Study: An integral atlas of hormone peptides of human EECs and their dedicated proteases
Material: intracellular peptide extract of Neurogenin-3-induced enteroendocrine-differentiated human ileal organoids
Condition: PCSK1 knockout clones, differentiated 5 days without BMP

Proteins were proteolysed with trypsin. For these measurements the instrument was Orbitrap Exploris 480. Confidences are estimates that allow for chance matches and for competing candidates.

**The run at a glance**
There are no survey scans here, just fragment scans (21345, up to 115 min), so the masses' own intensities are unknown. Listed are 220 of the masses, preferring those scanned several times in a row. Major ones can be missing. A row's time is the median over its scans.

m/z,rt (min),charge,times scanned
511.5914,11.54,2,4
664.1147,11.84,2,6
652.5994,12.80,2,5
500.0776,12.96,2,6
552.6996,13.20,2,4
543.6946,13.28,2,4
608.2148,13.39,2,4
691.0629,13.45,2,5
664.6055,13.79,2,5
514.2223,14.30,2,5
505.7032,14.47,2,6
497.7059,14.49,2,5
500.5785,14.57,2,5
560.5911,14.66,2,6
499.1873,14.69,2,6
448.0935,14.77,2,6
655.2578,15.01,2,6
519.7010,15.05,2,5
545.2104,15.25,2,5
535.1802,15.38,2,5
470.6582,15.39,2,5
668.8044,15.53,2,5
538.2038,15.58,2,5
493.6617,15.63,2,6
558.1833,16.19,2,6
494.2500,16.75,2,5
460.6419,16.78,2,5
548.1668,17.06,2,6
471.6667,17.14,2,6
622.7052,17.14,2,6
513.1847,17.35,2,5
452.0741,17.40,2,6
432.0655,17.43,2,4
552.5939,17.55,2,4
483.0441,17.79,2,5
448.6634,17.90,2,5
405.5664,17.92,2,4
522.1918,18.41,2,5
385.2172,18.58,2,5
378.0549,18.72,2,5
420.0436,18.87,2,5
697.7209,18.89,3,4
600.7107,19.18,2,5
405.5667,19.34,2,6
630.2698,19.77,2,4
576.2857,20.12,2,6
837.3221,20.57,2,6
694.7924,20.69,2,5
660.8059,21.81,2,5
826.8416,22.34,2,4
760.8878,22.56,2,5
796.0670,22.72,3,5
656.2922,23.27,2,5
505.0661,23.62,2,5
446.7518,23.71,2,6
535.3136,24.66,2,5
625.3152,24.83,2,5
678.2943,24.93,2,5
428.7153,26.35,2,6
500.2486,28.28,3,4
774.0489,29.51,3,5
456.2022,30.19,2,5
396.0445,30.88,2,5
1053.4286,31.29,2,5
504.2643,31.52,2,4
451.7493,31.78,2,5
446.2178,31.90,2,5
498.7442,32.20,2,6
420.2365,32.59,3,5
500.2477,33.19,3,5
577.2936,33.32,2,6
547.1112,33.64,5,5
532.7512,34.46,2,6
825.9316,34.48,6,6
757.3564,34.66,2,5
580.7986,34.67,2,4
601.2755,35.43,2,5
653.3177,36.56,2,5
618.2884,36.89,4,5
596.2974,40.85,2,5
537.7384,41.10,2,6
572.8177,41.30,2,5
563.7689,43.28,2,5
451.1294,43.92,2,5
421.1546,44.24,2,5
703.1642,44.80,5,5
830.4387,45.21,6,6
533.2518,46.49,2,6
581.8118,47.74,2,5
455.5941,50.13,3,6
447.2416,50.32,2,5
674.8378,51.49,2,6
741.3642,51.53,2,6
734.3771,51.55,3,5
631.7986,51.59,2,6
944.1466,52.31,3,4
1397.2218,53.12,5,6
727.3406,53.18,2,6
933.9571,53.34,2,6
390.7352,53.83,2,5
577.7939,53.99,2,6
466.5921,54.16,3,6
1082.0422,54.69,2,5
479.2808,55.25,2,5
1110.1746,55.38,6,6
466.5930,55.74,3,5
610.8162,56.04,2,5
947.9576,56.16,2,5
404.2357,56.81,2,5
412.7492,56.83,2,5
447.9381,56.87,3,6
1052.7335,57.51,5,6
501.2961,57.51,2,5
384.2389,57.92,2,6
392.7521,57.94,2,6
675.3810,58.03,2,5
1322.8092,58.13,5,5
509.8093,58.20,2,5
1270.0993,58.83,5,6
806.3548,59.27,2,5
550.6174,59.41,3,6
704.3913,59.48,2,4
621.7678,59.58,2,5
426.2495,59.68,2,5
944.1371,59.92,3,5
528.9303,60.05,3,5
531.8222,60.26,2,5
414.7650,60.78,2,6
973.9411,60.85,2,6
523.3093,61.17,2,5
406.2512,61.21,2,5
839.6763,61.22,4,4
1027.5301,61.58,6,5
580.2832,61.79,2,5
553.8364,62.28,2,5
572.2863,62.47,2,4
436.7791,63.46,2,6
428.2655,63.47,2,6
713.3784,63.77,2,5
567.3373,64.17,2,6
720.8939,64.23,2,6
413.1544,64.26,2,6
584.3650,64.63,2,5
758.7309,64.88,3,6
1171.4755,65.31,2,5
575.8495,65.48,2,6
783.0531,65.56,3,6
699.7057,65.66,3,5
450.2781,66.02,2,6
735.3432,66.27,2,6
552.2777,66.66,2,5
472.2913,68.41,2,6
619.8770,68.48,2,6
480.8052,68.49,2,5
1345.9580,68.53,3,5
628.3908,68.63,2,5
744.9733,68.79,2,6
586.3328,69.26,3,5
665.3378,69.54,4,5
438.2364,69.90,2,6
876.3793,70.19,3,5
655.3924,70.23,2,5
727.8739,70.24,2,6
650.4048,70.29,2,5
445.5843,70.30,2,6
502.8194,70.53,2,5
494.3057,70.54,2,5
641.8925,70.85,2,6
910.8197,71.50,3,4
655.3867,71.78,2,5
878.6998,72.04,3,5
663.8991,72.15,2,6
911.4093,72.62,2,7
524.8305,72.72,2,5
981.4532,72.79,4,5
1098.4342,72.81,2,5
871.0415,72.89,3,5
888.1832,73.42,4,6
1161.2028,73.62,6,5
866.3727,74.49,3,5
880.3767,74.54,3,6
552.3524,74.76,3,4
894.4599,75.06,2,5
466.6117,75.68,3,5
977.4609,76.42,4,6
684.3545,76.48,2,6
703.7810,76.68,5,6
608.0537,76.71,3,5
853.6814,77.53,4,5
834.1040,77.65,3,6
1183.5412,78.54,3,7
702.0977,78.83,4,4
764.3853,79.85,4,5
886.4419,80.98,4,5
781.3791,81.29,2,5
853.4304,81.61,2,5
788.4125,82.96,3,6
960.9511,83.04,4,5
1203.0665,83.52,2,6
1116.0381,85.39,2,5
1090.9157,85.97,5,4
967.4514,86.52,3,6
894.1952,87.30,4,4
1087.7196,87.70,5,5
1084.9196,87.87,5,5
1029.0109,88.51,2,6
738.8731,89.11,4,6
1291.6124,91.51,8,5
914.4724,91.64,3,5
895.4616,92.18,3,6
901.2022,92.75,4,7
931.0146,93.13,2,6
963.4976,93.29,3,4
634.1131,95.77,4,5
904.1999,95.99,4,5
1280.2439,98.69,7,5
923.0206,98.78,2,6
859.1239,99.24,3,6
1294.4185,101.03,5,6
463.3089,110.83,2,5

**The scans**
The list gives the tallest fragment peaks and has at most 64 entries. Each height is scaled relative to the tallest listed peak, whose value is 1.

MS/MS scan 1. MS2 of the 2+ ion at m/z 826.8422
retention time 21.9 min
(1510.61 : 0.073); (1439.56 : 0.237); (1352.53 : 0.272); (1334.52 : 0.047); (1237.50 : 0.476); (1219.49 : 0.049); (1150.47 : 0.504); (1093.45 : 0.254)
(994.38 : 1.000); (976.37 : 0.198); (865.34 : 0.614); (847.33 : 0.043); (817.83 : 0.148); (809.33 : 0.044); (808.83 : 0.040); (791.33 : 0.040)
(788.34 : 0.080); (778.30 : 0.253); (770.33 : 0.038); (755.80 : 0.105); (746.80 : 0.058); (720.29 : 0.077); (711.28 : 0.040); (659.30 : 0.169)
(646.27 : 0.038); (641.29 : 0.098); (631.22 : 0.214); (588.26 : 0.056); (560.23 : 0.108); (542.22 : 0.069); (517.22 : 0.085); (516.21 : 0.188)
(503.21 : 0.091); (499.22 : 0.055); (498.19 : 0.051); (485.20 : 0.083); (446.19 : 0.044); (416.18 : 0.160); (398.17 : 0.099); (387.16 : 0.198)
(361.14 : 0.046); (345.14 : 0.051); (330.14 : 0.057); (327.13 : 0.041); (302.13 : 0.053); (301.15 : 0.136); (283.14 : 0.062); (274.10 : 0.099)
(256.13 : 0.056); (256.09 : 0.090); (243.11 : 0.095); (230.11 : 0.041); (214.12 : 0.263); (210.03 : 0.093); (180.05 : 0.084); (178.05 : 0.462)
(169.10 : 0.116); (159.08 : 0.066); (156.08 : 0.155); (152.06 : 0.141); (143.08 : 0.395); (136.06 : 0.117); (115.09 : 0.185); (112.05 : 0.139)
Annotation: [(156.08, "y1"), (243.11, "y2"), (330.14, "y3"), (387.16, "y4"), (516.21, "y5"), (778.30, "y7"), (865.34, "y8"), (994.38, "y9"), (1093.45, "y10"), (1150.47, "y11"), (1237.50, "y12"), (1352.53, "y13"), (1439.56, "y14"), (720.29, "y14(2+)"), (1510.61, "y15"), (755.80, "y15(2+)"), (791.33, "y16(2+)"), (143.08, "b2"), (214.12, "b3"), (301.15, "b4"), (416.18, "b5"), (503.21, "b6"), (560.23, "b7"), (659.30, "b8"), (788.34, "b9"), (498.19, "y5-H2O"), (847.33, "y8-H2O"), (976.37, "y9-H2O"), (1219.49, "y12-H2O"), (1334.52, "y13-H2O"), (711.28, "y14-H2O(2+)"), (746.80, "y15-H2O(2+)"), (283.14, "b4-H2O"), (398.17, "b5-H2O"), (485.20, "b6-H2O"), (542.22, "b7-H2O"), (641.29, "b8-H2O"), (770.33, "b9-H2O"), (115.09, "a2"), (817.83, "parent-H2O(2+)"), (159.08, "internal-AS"), (230.11, "internal-AAS"), (256.09, "internal-ASD-H2O"), (274.10, "internal-ASD"), (345.14, "internal-AASD"), (361.14, "internal-ASDS")]
What it could be:
1) AAASDSGVESFDEGSSH 99%
Protein: Epidermal growth factor receptor kinase substrate 8 (EPS8, Q12929)

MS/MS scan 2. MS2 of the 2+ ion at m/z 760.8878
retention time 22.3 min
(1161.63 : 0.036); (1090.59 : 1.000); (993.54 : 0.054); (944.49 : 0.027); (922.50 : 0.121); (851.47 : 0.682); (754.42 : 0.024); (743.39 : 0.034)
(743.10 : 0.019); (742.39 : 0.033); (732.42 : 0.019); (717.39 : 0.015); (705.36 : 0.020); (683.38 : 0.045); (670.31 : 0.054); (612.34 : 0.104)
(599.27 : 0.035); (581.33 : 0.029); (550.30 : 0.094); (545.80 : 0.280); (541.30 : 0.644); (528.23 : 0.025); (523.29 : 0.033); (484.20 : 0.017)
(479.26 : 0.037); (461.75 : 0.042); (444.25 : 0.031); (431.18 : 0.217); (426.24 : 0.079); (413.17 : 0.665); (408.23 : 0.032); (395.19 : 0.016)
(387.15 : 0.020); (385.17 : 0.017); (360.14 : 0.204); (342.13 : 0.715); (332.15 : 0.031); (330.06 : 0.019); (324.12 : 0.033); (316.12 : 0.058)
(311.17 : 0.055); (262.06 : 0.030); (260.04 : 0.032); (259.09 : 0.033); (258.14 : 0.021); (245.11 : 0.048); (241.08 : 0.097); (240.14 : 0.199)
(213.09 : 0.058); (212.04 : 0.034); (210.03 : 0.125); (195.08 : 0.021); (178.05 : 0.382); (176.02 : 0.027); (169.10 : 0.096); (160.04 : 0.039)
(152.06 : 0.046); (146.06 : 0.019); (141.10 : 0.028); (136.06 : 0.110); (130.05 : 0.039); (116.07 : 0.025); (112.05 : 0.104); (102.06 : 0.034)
Annotation: [(444.25, "y4"), (541.30, "y5"), (612.34, "y6"), (683.38, "y7"), (754.42, "y8"), (851.47, "y9"), (426.24, "y9(2+)"), (922.50, "y10"), (461.75, "y10(2+)"), (993.54, "y11"), (1090.59, "y12"), (545.80, "y12(2+)"), (1161.63, "y13"), (130.05, "b1"), (259.09, "b2"), (360.14, "b3"), (431.18, "b4"), (528.23, "b5"), (599.27, "b6"), (670.31, "b7"), (258.14, "y2-H2O"), (523.29, "y5-H2O"), (241.08, "b2-H2O"), (342.13, "b3-H2O"), (413.17, "b4-H2O"), (102.06, "a1"), (332.15, "a3"), (141.10, "internal-AP-CO"), (169.10, "internal-AP"), (240.14, "internal-APA"), (311.17, "internal-APAA"), (395.19, "internal-PPAE"), (408.23, "internal-PAAPA"), (479.26, "internal-PAAPAA")]
What it could be:
1) (ac)-SETAPAAPAAAPPAEK 99%
Protein: Histone H1.2 (H1-2, P16403)

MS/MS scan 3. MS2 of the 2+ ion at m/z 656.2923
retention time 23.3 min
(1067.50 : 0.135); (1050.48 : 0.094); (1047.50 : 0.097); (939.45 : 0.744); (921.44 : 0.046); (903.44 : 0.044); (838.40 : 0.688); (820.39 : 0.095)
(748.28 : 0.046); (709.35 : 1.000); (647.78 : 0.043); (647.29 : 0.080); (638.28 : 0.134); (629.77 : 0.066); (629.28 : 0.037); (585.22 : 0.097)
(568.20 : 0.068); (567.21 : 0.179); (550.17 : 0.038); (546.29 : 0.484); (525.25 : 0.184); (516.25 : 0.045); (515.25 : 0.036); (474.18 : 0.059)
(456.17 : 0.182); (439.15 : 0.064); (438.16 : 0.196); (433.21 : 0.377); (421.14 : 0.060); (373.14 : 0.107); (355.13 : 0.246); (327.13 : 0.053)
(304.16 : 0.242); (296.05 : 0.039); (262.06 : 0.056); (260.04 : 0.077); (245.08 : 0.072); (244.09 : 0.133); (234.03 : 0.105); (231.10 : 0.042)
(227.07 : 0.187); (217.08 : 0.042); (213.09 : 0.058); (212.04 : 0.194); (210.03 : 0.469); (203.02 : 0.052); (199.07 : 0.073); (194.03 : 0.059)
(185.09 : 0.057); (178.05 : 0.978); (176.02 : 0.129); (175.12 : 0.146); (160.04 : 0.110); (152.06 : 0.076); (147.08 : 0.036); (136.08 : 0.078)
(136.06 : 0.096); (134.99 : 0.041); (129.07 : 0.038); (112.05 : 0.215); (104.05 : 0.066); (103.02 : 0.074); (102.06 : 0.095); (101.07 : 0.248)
Annotation: [(175.12, "y1"), (304.16, "y2"), (433.21, "y3"), (546.29, "y4"), (709.35, "y5"), (838.40, "y6"), (939.45, "y7"), (1067.50, "y8"), (245.08, "b2"), (373.14, "b3"), (474.18, "b4"), (820.39, "y6-H2O"), (921.44, "y7-H2O"), (1050.48, "y8-NH3"), (525.25, "y8-H2O(2+)"), (227.07, "b2-H2O"), (355.13, "b3-H2O"), (456.17, "b4-H2O"), (585.22, "b5-H2O"), (748.28, "b6-H2O"), (102.06, "a1"), (217.08, "a2"), (647.29, "parent-H2O(2+)"), (647.78, "parent-NH3(2+)"), (213.09, "internal-TE-H2O"), (231.10, "internal-TE"), (244.09, "internal-DQ"), (101.07, "imm. Q"), (136.08, "imm. Y")]
What it could be:
1) EDQTEYLEER 99%
Protein: Heat shock protein HSP 90-beta (HSP90AB1, P08238) (or a close relative)

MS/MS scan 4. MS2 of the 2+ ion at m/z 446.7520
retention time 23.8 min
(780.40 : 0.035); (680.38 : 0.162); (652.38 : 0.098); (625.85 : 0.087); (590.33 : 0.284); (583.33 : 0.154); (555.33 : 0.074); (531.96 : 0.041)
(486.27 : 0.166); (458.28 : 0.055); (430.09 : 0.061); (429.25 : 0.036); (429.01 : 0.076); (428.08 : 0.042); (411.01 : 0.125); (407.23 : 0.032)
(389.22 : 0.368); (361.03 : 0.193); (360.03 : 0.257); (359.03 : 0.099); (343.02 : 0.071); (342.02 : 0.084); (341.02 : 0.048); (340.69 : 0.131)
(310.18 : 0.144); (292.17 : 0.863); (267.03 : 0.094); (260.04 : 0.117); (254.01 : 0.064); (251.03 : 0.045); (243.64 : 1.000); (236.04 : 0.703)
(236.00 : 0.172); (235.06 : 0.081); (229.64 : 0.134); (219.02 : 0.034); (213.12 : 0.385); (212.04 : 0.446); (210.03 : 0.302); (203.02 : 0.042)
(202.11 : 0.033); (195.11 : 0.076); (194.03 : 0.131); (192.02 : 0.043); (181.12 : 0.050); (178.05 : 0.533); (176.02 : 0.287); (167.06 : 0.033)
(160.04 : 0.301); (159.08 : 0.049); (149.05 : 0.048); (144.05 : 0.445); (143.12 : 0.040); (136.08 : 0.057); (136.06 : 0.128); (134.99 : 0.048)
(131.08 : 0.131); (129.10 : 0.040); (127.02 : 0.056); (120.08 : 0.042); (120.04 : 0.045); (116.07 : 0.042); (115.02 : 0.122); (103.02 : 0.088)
Annotation: [(310.18, "y2"), (407.23, "y3"), (292.17, "b2"), (389.22, "b3"), (486.27, "b4"), (243.64, "b4(2+)"), (583.33, "b5"), (129.10, "y1-H2O"), (458.28, "a4"), (555.33, "a5"), (136.08, "imm. Y")]
What it could be:
1) KYPPPYK 70%
Protein: Isoform 2 of Ubiquitin-associated protein 2-like (UBAP2L, Q14157-1), if the peptide is right

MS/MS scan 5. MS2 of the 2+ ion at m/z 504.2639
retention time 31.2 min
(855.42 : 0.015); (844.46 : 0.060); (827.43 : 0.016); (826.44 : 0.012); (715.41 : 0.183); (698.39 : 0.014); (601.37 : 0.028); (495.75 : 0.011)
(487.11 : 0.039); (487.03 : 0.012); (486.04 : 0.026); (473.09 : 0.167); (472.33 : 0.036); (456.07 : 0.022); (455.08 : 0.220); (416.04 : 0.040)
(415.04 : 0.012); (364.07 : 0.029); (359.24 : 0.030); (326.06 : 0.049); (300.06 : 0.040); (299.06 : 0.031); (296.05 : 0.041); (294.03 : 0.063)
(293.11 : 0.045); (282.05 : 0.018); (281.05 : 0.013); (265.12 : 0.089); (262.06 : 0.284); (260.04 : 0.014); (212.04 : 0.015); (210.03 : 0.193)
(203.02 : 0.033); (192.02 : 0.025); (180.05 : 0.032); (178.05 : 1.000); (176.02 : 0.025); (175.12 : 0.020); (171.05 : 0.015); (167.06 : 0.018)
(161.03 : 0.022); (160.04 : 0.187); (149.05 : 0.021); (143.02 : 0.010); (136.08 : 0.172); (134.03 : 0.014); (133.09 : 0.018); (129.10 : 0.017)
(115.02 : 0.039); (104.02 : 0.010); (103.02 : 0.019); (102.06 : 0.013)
Annotation: [(175.12, "y1"), (359.24, "y3"), (472.33, "y4"), (601.37, "y5"), (715.41, "y6"), (844.46, "y7"), (293.11, "b2"), (698.39, "y6-NH3"), (826.44, "y7-H2O"), (827.43, "y7-NH3"), (265.12, "a2"), (495.75, "parent-NH3(2+)"), (102.06, "imm. E"), (136.08, "imm. Y")]
What it could be:
1) YENELALR 99%
Protein: Keratin, type I cytoskeletal 13 (KRT13, P13646) (or a close relative), a common contaminant

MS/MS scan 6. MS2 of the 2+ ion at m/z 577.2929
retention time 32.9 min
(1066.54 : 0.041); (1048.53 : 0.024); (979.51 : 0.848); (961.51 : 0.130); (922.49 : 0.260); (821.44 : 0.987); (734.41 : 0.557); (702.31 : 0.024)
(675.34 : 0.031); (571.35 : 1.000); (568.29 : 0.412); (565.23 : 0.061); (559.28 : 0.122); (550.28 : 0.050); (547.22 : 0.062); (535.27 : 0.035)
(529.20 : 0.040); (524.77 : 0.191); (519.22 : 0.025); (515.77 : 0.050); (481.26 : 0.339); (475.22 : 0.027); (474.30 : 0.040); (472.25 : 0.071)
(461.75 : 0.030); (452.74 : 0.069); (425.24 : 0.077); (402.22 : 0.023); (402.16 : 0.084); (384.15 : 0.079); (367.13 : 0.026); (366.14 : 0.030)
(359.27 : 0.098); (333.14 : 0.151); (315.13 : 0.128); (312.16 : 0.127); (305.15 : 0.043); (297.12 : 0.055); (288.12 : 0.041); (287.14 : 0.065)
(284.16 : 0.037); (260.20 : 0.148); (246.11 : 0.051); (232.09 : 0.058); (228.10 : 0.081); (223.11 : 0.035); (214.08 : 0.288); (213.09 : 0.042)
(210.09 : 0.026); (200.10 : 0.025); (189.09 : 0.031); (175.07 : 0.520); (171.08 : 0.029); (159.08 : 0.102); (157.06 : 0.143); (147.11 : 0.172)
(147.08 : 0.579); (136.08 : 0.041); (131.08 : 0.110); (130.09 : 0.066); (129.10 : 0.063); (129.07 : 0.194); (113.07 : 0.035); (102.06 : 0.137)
Annotation: [(147.11, "y1"), (260.20, "y2"), (359.27, "y3"), (474.30, "y4"), (571.35, "y5"), (734.41, "y6"), (821.44, "y7"), (922.49, "y8"), (461.75, "y8(2+)"), (979.51, "y9"), (1066.54, "y10"), (175.07, "b2"), (232.09, "b3"), (333.14, "b4"), (129.10, "y1-H2O"), (130.09, "y1-NH3"), (402.22, "y7-H2O(2+)"), (452.74, "y8-H2O(2+)"), (961.51, "y9-H2O"), (481.26, "y9-H2O(2+)"), (1048.53, "y10-H2O"), (524.77, "y10-H2O(2+)"), (157.06, "b2-H2O"), (214.08, "b3-H2O"), (315.13, "b4-H2O"), (402.16, "b5-H2O"), (565.23, "b6-H2O"), (147.08, "a2"), (305.15, "a4"), (568.29, "parent-H2O(2+)"), (131.08, "internal-GT-CO"), (159.08, "internal-GT"), (171.08, "internal-TS-H2O"), (189.09, "internal-TS"), (213.09, "internal-PD"), (228.10, "internal-SGT-H2O"), (246.11, "internal-SGT"), (312.16, "internal-PDV"), (425.24, "internal-PDVL"), (475.22, "internal-YPDV"), (136.08, "imm. Y")]
What it could be:
1) SSGTSYPDVLK 99%
Protein: Serine protease 1 (PRSS1, P00760, Bos taurus), a common contaminant

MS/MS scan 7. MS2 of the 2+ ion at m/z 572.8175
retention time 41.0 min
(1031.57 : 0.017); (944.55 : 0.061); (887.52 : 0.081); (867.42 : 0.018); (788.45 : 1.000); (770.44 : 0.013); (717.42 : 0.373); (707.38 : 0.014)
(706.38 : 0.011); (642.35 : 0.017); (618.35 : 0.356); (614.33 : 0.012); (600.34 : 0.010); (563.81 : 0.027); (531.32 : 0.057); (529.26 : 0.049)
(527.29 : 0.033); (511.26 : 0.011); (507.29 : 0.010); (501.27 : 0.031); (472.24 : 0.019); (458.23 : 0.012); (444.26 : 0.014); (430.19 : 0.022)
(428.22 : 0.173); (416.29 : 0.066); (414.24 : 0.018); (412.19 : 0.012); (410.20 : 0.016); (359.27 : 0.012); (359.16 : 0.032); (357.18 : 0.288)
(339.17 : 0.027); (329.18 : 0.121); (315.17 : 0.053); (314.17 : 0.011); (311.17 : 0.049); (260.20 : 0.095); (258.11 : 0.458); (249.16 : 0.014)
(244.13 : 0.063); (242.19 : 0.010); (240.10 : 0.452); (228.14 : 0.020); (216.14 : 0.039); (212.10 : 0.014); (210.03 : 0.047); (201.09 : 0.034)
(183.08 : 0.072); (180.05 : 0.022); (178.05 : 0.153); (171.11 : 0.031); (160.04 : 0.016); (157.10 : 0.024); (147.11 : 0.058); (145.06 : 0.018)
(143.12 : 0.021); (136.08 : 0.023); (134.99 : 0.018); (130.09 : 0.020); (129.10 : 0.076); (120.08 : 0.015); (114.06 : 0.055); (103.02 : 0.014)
Annotation: [(147.11, "y1"), (260.20, "y2"), (359.27, "y3"), (416.29, "y4"), (531.32, "y5"), (618.35, "y6"), (717.42, "y7"), (788.45, "y8"), (887.52, "y9"), (444.26, "y9(2+)"), (944.55, "y10"), (114.06, "b1"), (201.09, "b2"), (258.11, "b3"), (357.18, "b4"), (428.22, "b5"), (527.29, "b6"), (129.10, "y1-H2O"), (130.09, "y1-NH3"), (242.19, "y2-H2O"), (600.34, "y6-H2O"), (770.44, "y8-H2O"), (507.29, "y11-H2O(2+)"), (183.08, "b2-H2O"), (240.10, "b3-H2O"), (339.17, "b4-H2O"), (410.20, "b5-H2O"), (867.42, "b10-H2O"), (329.18, "a4"), (563.81, "parent-H2O(2+)"), (143.12, "internal-VA-CO"), (145.06, "internal-SG"), (157.10, "internal-GV"), (171.11, "internal-VA"), (228.14, "internal-GVA"), (244.13, "internal-SGV"), (315.17, "internal-SGVA"), (359.16, "internal-VSDG")]
What it could be:
1) (ac)-ASGVAVSDGVIK 99%
Protein: Cofilin-1 (CFL1, P23528)

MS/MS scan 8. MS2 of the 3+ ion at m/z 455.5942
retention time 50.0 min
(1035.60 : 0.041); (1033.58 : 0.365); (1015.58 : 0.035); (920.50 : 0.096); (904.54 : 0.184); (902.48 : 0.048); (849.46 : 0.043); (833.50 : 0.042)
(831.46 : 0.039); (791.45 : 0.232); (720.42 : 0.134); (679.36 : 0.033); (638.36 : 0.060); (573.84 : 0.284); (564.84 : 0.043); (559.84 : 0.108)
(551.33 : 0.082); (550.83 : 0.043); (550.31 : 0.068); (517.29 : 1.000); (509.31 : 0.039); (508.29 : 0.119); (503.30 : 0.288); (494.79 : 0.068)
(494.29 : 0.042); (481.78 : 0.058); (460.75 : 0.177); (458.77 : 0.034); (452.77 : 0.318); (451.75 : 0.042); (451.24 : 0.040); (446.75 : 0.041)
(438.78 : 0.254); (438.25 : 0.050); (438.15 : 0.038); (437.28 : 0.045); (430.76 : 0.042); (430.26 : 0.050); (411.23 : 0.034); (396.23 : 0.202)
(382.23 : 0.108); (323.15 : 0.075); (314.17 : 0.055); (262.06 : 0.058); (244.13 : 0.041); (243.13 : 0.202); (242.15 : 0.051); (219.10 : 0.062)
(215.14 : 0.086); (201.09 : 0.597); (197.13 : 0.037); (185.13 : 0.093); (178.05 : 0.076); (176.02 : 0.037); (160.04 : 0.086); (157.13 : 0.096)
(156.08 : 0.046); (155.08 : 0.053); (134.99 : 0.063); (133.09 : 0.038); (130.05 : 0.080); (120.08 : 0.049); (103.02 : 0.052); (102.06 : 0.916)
Annotation: [(219.10, "y2"), (323.15, "b4"), (451.24, "b5"), (550.31, "b6"), (720.42, "b8"), (791.45, "b9"), (396.23, "b9(2+)"), (904.54, "b10"), (452.77, "b10(2+)"), (1033.58, "b11"), (517.29, "b11(2+)"), (573.84, "b12(2+)"), (638.36, "b13(2+)"), (201.09, "y2-H2O"), (314.17, "y3-H2O"), (1015.58, "b11-H2O"), (508.29, "b11-H2O(2+)"), (564.84, "b12-H2O(2+)"), (157.13, "internal-LA-CO"), (185.13, "internal-LA"), (215.14, "internal-LE-CO"), (242.15, "internal-GLA"), (243.13, "internal-LE"), (102.06, "imm. E")]
What it could be:
1) AGGHKVGLALELEA 99%
Protein: Non-selective voltage-gated ion channel VDAC2 (VDAC2, P45880)

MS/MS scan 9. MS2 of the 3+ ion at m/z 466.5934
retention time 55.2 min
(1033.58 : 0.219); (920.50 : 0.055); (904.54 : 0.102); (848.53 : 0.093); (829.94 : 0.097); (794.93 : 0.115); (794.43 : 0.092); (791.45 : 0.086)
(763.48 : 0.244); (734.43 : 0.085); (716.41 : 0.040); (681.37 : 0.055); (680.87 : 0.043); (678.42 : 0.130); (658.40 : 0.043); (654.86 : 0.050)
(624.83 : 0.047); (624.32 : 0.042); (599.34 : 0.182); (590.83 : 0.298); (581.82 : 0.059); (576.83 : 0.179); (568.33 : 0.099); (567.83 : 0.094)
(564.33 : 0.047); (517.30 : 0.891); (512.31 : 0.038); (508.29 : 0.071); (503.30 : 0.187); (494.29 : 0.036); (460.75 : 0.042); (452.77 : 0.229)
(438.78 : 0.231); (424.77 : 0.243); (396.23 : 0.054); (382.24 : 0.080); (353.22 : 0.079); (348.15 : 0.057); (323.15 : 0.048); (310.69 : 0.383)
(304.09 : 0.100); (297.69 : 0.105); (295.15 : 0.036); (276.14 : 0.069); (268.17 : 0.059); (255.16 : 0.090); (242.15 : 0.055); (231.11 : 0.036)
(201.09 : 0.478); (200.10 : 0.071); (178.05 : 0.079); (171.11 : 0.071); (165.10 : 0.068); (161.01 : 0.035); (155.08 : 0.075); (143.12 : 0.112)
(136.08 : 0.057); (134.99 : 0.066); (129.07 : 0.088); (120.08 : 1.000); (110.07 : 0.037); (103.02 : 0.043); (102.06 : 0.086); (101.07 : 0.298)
Annotation: [(129.07, "b2"), (323.15, "b4"), (564.33, "b6"), (734.43, "b8"), (791.45, "b9"), (396.23, "b9(2+)"), (904.54, "b10"), (452.77, "b10(2+)"), (1033.58, "b11"), (517.30, "b11(2+)"), (590.83, "b12(2+)"), (654.86, "b13(2+)"), (200.10, "y2-H2O"), (201.09, "y2-NH3"), (348.15, "y3-NH3"), (508.29, "b11-H2O(2+)"), (581.82, "b12-H2O(2+)"), (101.07, "a2"), (295.15, "a4"), (143.12, "internal-LG-CO"), (171.11, "internal-LG"), (276.14, "internal-FQ"), (102.06, "imm. E"), (110.07, "imm. H"), (120.08, "imm. F")]
What it could be:
1) AGGHKLGLGLEFQA 99%
Protein: Non-selective voltage-gated ion channel VDAC1 (VDAC1, P21796)

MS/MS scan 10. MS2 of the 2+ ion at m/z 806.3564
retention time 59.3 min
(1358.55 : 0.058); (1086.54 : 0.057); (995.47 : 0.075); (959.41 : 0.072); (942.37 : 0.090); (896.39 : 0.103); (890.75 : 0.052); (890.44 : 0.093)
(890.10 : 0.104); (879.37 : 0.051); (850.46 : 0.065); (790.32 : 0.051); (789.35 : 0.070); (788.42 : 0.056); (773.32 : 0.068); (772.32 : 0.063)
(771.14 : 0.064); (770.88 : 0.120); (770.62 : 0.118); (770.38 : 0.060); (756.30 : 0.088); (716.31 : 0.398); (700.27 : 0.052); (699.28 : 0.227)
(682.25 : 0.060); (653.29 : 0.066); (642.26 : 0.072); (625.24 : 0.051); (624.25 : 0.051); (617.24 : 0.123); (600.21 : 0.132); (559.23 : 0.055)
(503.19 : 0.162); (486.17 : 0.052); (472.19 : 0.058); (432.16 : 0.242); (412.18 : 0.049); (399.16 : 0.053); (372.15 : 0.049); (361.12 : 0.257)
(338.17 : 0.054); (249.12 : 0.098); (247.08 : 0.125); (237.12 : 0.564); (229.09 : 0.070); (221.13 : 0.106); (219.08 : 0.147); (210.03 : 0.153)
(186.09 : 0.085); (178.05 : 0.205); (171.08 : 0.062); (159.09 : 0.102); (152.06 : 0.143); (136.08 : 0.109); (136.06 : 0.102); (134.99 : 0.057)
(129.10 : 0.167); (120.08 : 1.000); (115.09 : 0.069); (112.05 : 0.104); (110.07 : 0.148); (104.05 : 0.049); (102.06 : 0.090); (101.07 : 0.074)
Annotation: [(237.12, "y2"), (338.17, "y3"), (653.29, "y6"), (896.39, "y8"), (995.47, "y9"), (247.08, "b2"), (361.12, "b3"), (432.16, "b4"), (503.19, "b5"), (617.24, "b6"), (716.31, "b7"), (773.32, "b8"), (959.41, "b9"), (879.37, "y8-NH3"), (486.17, "b5-NH3"), (600.21, "b6-NH3"), (699.28, "b7-NH3"), (756.30, "b8-NH3"), (942.37, "b9-NH3"), (1358.55, "b13-NH3"), (219.08, "a2"), (186.09, "internal-NA"), (221.13, "internal-TF-CO"), (229.09, "internal-NN"), (249.12, "internal-TF"), (472.19, "internal-GWNN"), (104.05, "imm. M"), (120.08, "imm. F"), (159.09, "imm. W")]
What it could be:
1) DMNAANVGWNNSTFA 99%
Protein: Macrophage migration inhibitory factor (MIF, P14174)

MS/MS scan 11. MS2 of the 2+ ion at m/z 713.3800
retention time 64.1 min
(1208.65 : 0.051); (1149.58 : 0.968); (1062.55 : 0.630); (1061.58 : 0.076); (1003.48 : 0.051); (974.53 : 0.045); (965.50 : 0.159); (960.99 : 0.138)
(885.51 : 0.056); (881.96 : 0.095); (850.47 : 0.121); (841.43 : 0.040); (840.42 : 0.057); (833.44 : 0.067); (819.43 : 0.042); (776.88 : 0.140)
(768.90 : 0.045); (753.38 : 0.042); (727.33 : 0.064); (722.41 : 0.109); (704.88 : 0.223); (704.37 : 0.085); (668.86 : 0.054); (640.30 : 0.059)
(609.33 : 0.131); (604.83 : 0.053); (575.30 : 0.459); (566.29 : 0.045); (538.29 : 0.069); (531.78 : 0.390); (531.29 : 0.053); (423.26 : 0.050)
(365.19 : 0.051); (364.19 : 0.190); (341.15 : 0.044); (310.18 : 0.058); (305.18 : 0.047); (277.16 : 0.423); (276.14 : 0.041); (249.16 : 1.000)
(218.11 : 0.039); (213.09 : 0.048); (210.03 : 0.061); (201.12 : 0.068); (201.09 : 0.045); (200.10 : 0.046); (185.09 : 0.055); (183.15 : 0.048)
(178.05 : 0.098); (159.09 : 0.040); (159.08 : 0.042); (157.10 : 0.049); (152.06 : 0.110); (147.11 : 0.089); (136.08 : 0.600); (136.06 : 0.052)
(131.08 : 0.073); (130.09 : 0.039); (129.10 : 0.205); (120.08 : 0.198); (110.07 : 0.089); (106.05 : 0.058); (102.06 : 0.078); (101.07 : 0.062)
Annotation: [(147.11, "y1"), (310.18, "y2"), (423.26, "y3"), (538.29, "y4"), (609.33, "y5"), (722.41, "y6"), (850.47, "y7"), (965.50, "y8"), (1062.55, "y9"), (531.78, "y9(2+)"), (1149.58, "y10"), (575.30, "y10(2+)"), (277.16, "b2"), (364.19, "b3"), (1003.48, "b9"), (129.10, "y1-H2O"), (130.09, "y1-NH3"), (833.44, "y7-NH3"), (566.29, "y10-H2O(2+)"), (249.16, "a2"), (704.37, "parent-H2O(2+)"), (157.10, "internal-SP-CO"), (185.09, "internal-SP"), (201.12, "internal-IS"), (213.09, "internal-PD"), (341.15, "internal-PDQ"), (640.30, "internal-PDQLAD"), (101.07, "imm. Q"), (136.08, "imm. Y")]
What it could be:
1) YISPDQLADLYK 99%
Protein: Alpha-enolase (ENO1, P06733)

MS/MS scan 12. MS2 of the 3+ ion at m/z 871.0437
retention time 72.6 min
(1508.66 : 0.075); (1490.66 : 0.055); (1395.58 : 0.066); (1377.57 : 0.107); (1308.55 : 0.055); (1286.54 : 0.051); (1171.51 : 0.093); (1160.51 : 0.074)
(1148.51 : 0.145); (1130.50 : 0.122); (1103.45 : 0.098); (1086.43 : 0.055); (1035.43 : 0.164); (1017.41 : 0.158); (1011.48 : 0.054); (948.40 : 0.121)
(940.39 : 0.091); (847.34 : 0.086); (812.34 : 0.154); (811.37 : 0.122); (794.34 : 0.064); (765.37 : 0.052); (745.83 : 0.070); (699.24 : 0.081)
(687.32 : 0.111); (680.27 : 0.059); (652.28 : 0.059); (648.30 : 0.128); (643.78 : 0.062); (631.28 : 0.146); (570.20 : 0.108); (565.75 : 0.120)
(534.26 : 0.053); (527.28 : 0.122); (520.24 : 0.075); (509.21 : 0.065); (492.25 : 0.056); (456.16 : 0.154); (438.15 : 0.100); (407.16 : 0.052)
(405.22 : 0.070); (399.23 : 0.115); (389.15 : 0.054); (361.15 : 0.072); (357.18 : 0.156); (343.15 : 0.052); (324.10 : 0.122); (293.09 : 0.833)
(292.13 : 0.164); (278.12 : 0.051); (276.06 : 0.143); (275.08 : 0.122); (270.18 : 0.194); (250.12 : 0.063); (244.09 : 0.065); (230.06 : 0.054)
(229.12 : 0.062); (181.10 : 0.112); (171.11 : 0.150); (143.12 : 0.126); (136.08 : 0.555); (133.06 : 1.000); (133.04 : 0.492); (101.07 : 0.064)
Annotation: [(133.06, "y1"), (293.09, "y2"), (456.16, "y3"), (570.20, "y4"), (699.24, "y5"), (812.34, "y6"), (940.39, "y7"), (1103.45, "y8"), (171.11, "b2"), (270.18, "b3"), (399.23, "b4"), (527.28, "b5"), (687.32, "b6"), (847.34, "b7"), (948.40, "b8"), (1035.43, "b9"), (1148.51, "b10"), (1308.55, "b11"), (1395.58, "b12"), (1508.66, "b13"), (275.08, "y2-H2O"), (276.06, "y2-NH3"), (438.15, "y3-H2O"), (1086.43, "y8-NH3"), (1286.54, "y10-NH3"), (1017.41, "b9-H2O"), (1130.50, "b10-H2O"), (1377.57, "b12-H2O"), (1490.66, "b13-H2O"), (143.12, "a2"), (229.12, "internal-VE"), (244.09, "internal-EN"), (250.12, "internal-NY-CO"), (278.12, "internal-NY"), (292.13, "internal-YQ"), (324.10, "internal-YC(cam)"), (343.15, "internal-SIC(cam)-H2O"), (357.18, "internal-VEQ"), (361.15, "internal-SIC(cam)"), (389.15, "internal-ENY-H2O"), (405.22, "internal-LYQ"), (407.16, "internal-ENY"), (492.25, "internal-SLYQ"), (520.24, "internal-LENY"), (534.26, "internal-YQLE"), (101.07, "imm. Q"), (133.04, "imm. C(cam)"), (136.08, "imm. Y")]
What it could be:
1) GIVEQC(cam)C(cam)TSIC(cam)SLYQLENYC(cam)N 99%
Protein: Insulin (INS, P01308)

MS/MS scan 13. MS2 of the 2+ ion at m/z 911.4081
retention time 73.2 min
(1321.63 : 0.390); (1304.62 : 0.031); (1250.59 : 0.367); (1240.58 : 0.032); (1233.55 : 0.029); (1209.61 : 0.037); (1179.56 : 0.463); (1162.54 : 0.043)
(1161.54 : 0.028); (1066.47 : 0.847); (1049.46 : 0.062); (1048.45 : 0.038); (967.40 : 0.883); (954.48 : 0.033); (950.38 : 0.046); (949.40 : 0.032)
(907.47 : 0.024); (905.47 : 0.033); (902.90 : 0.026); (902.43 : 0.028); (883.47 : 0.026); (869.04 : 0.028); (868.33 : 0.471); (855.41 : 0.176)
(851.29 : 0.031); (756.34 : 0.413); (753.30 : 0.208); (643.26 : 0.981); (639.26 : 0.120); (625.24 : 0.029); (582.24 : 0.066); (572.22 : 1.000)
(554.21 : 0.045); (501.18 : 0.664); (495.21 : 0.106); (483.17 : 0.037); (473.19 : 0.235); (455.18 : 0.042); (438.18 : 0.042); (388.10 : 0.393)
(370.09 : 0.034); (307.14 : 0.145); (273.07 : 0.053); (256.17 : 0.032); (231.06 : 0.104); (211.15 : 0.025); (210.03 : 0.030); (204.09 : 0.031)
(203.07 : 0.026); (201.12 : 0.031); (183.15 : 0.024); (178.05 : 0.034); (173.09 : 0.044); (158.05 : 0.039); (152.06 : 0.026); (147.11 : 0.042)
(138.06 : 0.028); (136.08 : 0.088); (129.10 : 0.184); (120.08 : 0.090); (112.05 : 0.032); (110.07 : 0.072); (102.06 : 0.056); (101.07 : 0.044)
Annotation: [(147.11, "y1"), (307.14, "y2"), (438.18, "y3"), (495.21, "y4"), (582.24, "y5"), (639.26, "y6"), (753.30, "y7"), (868.33, "y8"), (967.40, "y9"), (1066.47, "y10"), (1179.56, "y11"), (1250.59, "y12"), (1321.63, "y13"), (158.05, "b1"), (273.07, "b2"), (388.10, "b3"), (501.18, "b4"), (572.22, "b5"), (643.26, "b6"), (756.34, "b7"), (855.41, "b8"), (954.48, "b9"), (1240.58, "b12"), (129.10, "y1-H2O"), (949.40, "y9-H2O"), (950.38, "y9-NH3"), (1048.45, "y10-H2O"), (1161.54, "y11-H2O"), (1162.54, "y11-NH3"), (370.09, "b3-H2O"), (483.17, "b4-H2O"), (554.21, "b5-H2O"), (625.24, "b6-H2O"), (473.19, "a4"), (203.07, "internal-DD-CO"), (231.06, "internal-DD"), (256.17, "internal-IAA")]
What it could be:
1) (ac)-DDDIAALVVDNGSGMC(cam)K 99%
Protein: Actin, cytoplasmic 1 (ACTB, P60709)

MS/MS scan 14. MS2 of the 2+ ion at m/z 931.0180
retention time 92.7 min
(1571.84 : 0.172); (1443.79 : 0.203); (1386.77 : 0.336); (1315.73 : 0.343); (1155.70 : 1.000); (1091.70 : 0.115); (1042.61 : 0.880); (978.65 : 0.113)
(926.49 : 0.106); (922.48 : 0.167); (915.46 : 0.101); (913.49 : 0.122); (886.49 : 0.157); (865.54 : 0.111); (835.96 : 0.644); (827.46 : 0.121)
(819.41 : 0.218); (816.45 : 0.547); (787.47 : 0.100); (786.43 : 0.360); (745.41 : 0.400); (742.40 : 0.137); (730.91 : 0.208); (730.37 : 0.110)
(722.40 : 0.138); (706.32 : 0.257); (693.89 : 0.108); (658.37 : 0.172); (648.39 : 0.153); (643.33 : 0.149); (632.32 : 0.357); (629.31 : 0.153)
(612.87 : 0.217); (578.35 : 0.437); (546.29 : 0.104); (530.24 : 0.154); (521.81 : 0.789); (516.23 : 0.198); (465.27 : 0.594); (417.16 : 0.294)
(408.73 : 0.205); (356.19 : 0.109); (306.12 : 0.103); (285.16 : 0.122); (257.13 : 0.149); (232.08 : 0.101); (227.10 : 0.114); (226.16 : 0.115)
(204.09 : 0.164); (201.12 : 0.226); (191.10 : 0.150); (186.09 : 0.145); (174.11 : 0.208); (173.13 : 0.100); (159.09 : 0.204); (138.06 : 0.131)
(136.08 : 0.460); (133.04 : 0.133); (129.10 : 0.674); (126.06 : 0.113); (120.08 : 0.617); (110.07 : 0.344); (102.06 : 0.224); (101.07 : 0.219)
Annotation: [(191.10, "y2"), (546.29, "y6"), (706.32, "y7"), (819.41, "y8"), (632.32, "b6"), (745.41, "b7"), (816.45, "b8"), (465.27, "b9(2+)"), (1042.61, "b10"), (521.81, "b10(2+)"), (1155.70, "b11"), (578.35, "b11(2+)"), (1315.73, "b12"), (658.37, "b12(2+)"), (1386.77, "b13"), (693.89, "b13(2+)"), (1443.79, "b14"), (722.40, "b14(2+)"), (1571.84, "b15"), (786.43, "b15(2+)"), (835.96, "b16(2+)"), (886.49, "b17(2+)"), (915.46, "y9-NH3"), (516.23, "b5-NH3"), (1091.70, "b11-CH4SO"), (173.13, "internal-VT-CO"), (186.09, "internal-GQ"), (201.12, "internal-VT"), (232.08, "internal-C(cam)A"), (257.13, "internal-AGQ"), (285.16, "internal-GQV"), (356.19, "internal-AGQV"), (417.16, "internal-C(cam)AGQ"), (101.07, "imm. Q"), (133.04, "imm. C(cam)")]
What it could be:
1) M(ox)RSAAVLALLLC(cam)AGQVTA 99%
Protein: Chromogranin-A (CHGA, P10645)

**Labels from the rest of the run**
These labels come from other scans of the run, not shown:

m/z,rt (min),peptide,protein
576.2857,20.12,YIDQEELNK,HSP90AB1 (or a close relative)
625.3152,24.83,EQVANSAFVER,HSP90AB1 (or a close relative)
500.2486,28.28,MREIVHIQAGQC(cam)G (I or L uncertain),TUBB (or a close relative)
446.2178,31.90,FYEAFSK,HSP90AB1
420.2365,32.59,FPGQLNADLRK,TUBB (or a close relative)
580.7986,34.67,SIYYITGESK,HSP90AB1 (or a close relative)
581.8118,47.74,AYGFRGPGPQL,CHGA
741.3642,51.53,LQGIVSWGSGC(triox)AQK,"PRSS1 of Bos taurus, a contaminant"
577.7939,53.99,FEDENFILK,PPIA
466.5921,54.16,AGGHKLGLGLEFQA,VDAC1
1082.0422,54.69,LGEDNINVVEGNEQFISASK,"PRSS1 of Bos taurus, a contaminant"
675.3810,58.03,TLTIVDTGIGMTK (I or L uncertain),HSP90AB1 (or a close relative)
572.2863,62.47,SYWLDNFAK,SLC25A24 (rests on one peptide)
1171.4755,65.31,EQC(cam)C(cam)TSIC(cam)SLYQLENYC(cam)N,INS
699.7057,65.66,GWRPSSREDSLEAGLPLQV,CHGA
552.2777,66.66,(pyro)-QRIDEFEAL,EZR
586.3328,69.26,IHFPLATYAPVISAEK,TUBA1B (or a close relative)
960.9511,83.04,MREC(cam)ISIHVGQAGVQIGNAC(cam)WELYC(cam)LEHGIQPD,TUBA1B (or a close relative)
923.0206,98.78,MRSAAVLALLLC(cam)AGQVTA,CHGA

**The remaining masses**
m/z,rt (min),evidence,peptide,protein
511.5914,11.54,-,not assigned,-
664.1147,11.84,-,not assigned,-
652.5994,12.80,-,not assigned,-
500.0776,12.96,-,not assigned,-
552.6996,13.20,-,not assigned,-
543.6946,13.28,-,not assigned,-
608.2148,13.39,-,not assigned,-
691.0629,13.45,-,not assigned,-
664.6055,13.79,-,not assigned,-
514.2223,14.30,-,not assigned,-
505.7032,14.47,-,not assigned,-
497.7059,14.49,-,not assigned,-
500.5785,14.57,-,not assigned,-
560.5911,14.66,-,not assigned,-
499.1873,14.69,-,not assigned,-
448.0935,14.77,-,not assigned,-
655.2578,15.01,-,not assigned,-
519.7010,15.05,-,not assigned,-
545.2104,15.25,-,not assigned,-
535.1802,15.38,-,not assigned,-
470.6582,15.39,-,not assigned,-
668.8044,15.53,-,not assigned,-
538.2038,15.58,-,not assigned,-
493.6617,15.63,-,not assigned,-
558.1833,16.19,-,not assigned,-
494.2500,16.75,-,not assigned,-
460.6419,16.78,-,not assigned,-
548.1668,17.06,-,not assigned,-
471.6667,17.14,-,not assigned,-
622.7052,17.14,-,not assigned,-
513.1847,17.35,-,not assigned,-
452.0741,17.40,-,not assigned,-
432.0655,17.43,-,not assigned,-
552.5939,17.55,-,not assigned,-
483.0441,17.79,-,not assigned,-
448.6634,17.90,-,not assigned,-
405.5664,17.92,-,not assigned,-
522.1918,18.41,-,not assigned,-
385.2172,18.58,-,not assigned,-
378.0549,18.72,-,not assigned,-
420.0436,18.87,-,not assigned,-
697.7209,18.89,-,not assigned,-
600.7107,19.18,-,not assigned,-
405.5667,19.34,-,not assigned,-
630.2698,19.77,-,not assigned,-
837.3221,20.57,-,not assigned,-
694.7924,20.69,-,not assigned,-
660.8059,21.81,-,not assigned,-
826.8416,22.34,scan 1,AAASDSGVESFDEGSSH,EPS8
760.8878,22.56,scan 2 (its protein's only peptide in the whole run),(ac)-SETAPAAPAAAPPAEK,H1-2 (rests on one peptide)
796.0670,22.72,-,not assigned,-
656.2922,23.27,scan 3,EDQTEYLEER,HSP90AB1 (or a close relative)
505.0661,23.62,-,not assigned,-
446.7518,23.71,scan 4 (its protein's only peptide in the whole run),KYPPPYK (uncertain),"UBAP2L, if the peptide is right (rests on one peptide)"
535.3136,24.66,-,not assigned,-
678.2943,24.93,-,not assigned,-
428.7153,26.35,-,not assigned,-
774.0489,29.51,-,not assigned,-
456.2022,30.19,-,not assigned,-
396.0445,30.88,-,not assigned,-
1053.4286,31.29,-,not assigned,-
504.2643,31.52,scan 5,YENELALR,"KRT13 (or a close relative), a contaminant"
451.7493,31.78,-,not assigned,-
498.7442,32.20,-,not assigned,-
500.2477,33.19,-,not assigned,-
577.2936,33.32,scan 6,SSGTSYPDVLK,"PRSS1 of Bos taurus, a contaminant"
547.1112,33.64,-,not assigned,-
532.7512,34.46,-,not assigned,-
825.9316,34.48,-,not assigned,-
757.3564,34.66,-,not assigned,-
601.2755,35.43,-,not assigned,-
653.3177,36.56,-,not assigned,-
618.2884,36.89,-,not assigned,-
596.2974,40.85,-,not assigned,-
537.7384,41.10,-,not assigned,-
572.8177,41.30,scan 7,(ac)-ASGVAVSDGVIK,CFL1
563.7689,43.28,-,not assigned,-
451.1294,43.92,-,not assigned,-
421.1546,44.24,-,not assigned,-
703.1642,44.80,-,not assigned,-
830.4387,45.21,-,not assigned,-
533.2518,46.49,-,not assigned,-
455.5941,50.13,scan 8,AGGHKVGLALELEA,VDAC2
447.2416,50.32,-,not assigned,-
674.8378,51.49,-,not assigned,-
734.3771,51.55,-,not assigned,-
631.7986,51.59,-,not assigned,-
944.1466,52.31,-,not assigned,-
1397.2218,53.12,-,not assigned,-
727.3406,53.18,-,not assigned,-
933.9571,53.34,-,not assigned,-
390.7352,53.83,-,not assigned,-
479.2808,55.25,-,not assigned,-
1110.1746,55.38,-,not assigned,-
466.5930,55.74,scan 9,AGGHKLGLGLEFQA,VDAC1
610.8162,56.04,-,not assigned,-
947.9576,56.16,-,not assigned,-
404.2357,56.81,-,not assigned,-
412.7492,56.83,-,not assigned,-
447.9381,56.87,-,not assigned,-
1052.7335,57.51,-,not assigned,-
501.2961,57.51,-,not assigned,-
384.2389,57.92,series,"probably an ethoxylated polymer, in a series with steps of C2H4O",-
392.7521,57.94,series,"probably an ethoxylated polymer, in a series with steps of C2H4O",-
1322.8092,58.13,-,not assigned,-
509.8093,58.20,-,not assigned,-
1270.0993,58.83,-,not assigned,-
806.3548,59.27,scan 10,DMNAANVGWNNSTFA,MIF
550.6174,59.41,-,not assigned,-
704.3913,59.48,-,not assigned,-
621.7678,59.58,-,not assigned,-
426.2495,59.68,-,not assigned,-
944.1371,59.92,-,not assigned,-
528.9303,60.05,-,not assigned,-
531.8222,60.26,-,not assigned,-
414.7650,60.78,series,"probably an ethoxylated polymer, in a series with steps of C2H4O",-
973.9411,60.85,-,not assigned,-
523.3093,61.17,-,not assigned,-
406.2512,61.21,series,"probably an ethoxylated polymer, in a series with steps of C2H4O",-
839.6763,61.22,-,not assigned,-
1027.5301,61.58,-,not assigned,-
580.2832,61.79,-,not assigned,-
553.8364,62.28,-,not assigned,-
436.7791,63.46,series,"probably an ethoxylated polymer, in a series with steps of C2H4O",-
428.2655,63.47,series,"probably an ethoxylated polymer, in a series with steps of C2H4O",-
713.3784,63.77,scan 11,YISPDQLADLYK,ENO1
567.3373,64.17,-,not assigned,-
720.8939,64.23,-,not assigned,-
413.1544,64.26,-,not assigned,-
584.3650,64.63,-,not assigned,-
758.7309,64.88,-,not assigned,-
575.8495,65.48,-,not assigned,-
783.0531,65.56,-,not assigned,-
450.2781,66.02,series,"probably an ethoxylated polymer, in a series with steps of C2H4O",-
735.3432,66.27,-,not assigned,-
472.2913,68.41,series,"probably an ethoxylated polymer, in a series with steps of C2H4O",-
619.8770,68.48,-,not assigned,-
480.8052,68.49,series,"probably an ethoxylated polymer, in a series with steps of C2H4O",-
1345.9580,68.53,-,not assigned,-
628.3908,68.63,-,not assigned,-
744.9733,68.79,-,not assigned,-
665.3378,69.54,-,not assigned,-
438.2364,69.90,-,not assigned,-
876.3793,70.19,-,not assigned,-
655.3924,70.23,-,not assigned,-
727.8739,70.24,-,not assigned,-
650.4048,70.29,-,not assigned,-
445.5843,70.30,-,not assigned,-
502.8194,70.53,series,"probably an ethoxylated polymer, in a series with steps of C2H4O",-
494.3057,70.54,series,"probably an ethoxylated polymer, in a series with steps of C2H4O",-
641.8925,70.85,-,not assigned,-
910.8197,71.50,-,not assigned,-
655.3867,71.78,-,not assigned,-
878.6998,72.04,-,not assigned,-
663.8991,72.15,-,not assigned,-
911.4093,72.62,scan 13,(ac)-DDDIAALVVDNGSGMC(cam)K,ACTB
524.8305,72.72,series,"probably an ethoxylated polymer, in a series with steps of C2H4O",-
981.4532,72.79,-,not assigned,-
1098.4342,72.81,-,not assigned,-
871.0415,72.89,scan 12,GIVEQC(cam)C(cam)TSIC(cam)SLYQLENYC(cam)N,INS
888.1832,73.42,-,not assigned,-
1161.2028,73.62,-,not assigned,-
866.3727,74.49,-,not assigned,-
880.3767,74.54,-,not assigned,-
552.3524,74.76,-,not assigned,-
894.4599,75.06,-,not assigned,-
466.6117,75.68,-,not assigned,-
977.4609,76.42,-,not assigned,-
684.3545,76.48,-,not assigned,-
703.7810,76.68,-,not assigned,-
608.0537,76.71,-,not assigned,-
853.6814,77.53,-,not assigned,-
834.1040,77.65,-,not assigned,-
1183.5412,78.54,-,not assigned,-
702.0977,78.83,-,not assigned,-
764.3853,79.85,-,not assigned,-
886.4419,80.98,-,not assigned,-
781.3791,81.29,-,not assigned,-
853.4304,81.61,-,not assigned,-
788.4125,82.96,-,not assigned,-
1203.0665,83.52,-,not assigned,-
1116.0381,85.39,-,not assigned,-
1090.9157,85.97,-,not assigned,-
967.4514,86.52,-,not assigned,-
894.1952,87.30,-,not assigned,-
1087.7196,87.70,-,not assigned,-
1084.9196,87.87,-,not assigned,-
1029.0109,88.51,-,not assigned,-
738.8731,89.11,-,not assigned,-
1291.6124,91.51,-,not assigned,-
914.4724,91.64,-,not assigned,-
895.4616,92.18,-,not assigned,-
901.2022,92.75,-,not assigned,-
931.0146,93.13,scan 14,M(ox)RSAAVLALLLC(cam)AGQVTA,CHGA
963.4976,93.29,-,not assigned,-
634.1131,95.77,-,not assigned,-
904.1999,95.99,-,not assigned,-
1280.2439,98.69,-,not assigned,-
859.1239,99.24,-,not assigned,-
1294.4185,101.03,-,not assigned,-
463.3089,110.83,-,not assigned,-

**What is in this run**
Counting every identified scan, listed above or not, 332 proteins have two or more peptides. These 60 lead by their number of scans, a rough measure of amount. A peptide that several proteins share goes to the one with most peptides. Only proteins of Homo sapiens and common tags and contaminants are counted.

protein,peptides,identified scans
"Heat shock protein HSP 90-beta (HSP90AB1, P08238)",50,164
"Actin, cytoplasmic 2 (ACTG1, P63261)",40,101
"Serine protease 1 (PRSS1, P00760, Bos taurus), a common contaminant",20,82
"Elongation factor 1-alpha 1 (EEF1A1, P68104) (or a close relative)",25,80
"Tubulin beta chain (TUBB, P07437)",22,79
"Tubulin alpha-1B chain (TUBA1B, P68363) (or a close relative)",24,61
"Heat shock cognate 71 kDa protein (HSPA8, P11142)",23,61
"Chromogranin-A (CHGA, P10645)",31,56
"Alpha-enolase (ENO1, P06733)",26,53
"Pyruvate kinase PKM (PKM, P14618)",25,53
"Glyceraldehyde-3-phosphate dehydrogenase (GAPDH, P04406)",21,51
"Elongation factor 2 (EEF2, P13639)",26,47
"Insulin (INS, P01308)",12,44
"Alpha-actinin-1 (ACTN1, P12814)",27,41
"Ezrin (EZR, P15311)",24,41
"Peptidyl-prolyl cis-trans isomerase A (PPIA, P62937)",12,41
"Heat shock protein HSP 90-alpha (HSP90AA1, P07900)",20,38
"Annexin A2 (ANXA2, P07355)",19,36
"Keratin, type II cytoskeletal 8 (KRT8, P05787)",22,34
"Epidermal growth factor receptor (EGFR, P00533)",20,33
"Keratin, type I cytoskeletal 18 (KRT18, P05783)",23,32
"Endoplasmin (HSP90B1, P14625)",19,32
"Fatty acid synthase (FASN, P49327)",29,31
"Peroxiredoxin-1 (PRDX1, Q06830)",13,31
"L-lactate dehydrogenase A chain (LDHA, P00338)",16,30
"60 kDa heat shock protein, mitochondrial (HSPD1, P10809)",17,28
"Fructose-bisphosphate aldolase A (ALDOA, P04075)",12,27
"Endoplasmic reticulum chaperone BiP (HSPA5, P11021)",16,26
"Macrophage migration inhibitory factor (MIF, P14174)",9,26
"Keratin, type II cytoskeletal 7 (KRT7, P08729)",16,24
"Triosephosphate isomerase (TPI1, P60174)",12,24
"Cofilin-1 (CFL1, P23528)",10,24
"Heat shock 70 kDa protein 1A (HSPA1A, P0DMV8)",15,23
"Nucleoside diphosphate kinase B (NME2, P22392)",12,23
"14-3-3 protein zeta/delta (YWHAZ, P63104)",11,23
"Elongation factor 1-gamma (EEF1G, P26641)",14,22
"Histone H2A type 2-A (H2AC18, Q6FI13) (or a close relative)",9,22
"Phosphoglycerate kinase 1 (PGK1, P00558)",11,21
"Mucin-13 (MUC13, Q9H3R2)",9,21
"Nucleolin (NCL, P19338)",13,19
"Annexin A1 (ANXA1, P04083)",12,19
"Glutathione S-transferase P (GSTP1, P09211)",10,19
"Non-selective voltage-gated ion channel VDAC1 (VDAC1, P21796)",6,19
"Epidermal growth factor receptor kinase substrate 8 (EPS8, Q12929)",12,18
"Peroxiredoxin-6 (PRDX6, P30041)",10,18
"Histone H2B type 1-D (H2BC5, P58876) (or a close relative)",6,18
"Plastin-2 (LCP1, P13796)",10,17
"Ubiquitin-ribosomal protein eL40 fusion protein (UBA52, P62987)",6,17
"Filamin-A (FLNA, P21333)",14,16
"Heterogeneous nuclear ribonucleoprotein M (HNRNPM, P52272)",12,16
"Stress-induced-phosphoprotein 1 (STIP1, P31948)",12,16
"D-3-phosphoglycerate dehydrogenase (PHGDH, O43175)",11,16
"Calreticulin (CALR, P27797)",10,16
"Small ribosomal subunit protein uS2 (RPSA, P08865)",10,16
"Myosin-9 (MYH9, P35579)",15,15
"T-complex protein 1 subunit gamma (CCT3, P49368)",12,15
"Sodium/potassium-transporting ATPase subunit alpha-1 (ATP1A1, P05023)",12,15
"Protein disulfide-isomerase (P4HB, P07237)",11,15
"Protein disulfide-isomerase A3 (PDIA3, P30101)",11,15
"Transketolase (TKT, P29401)",9,15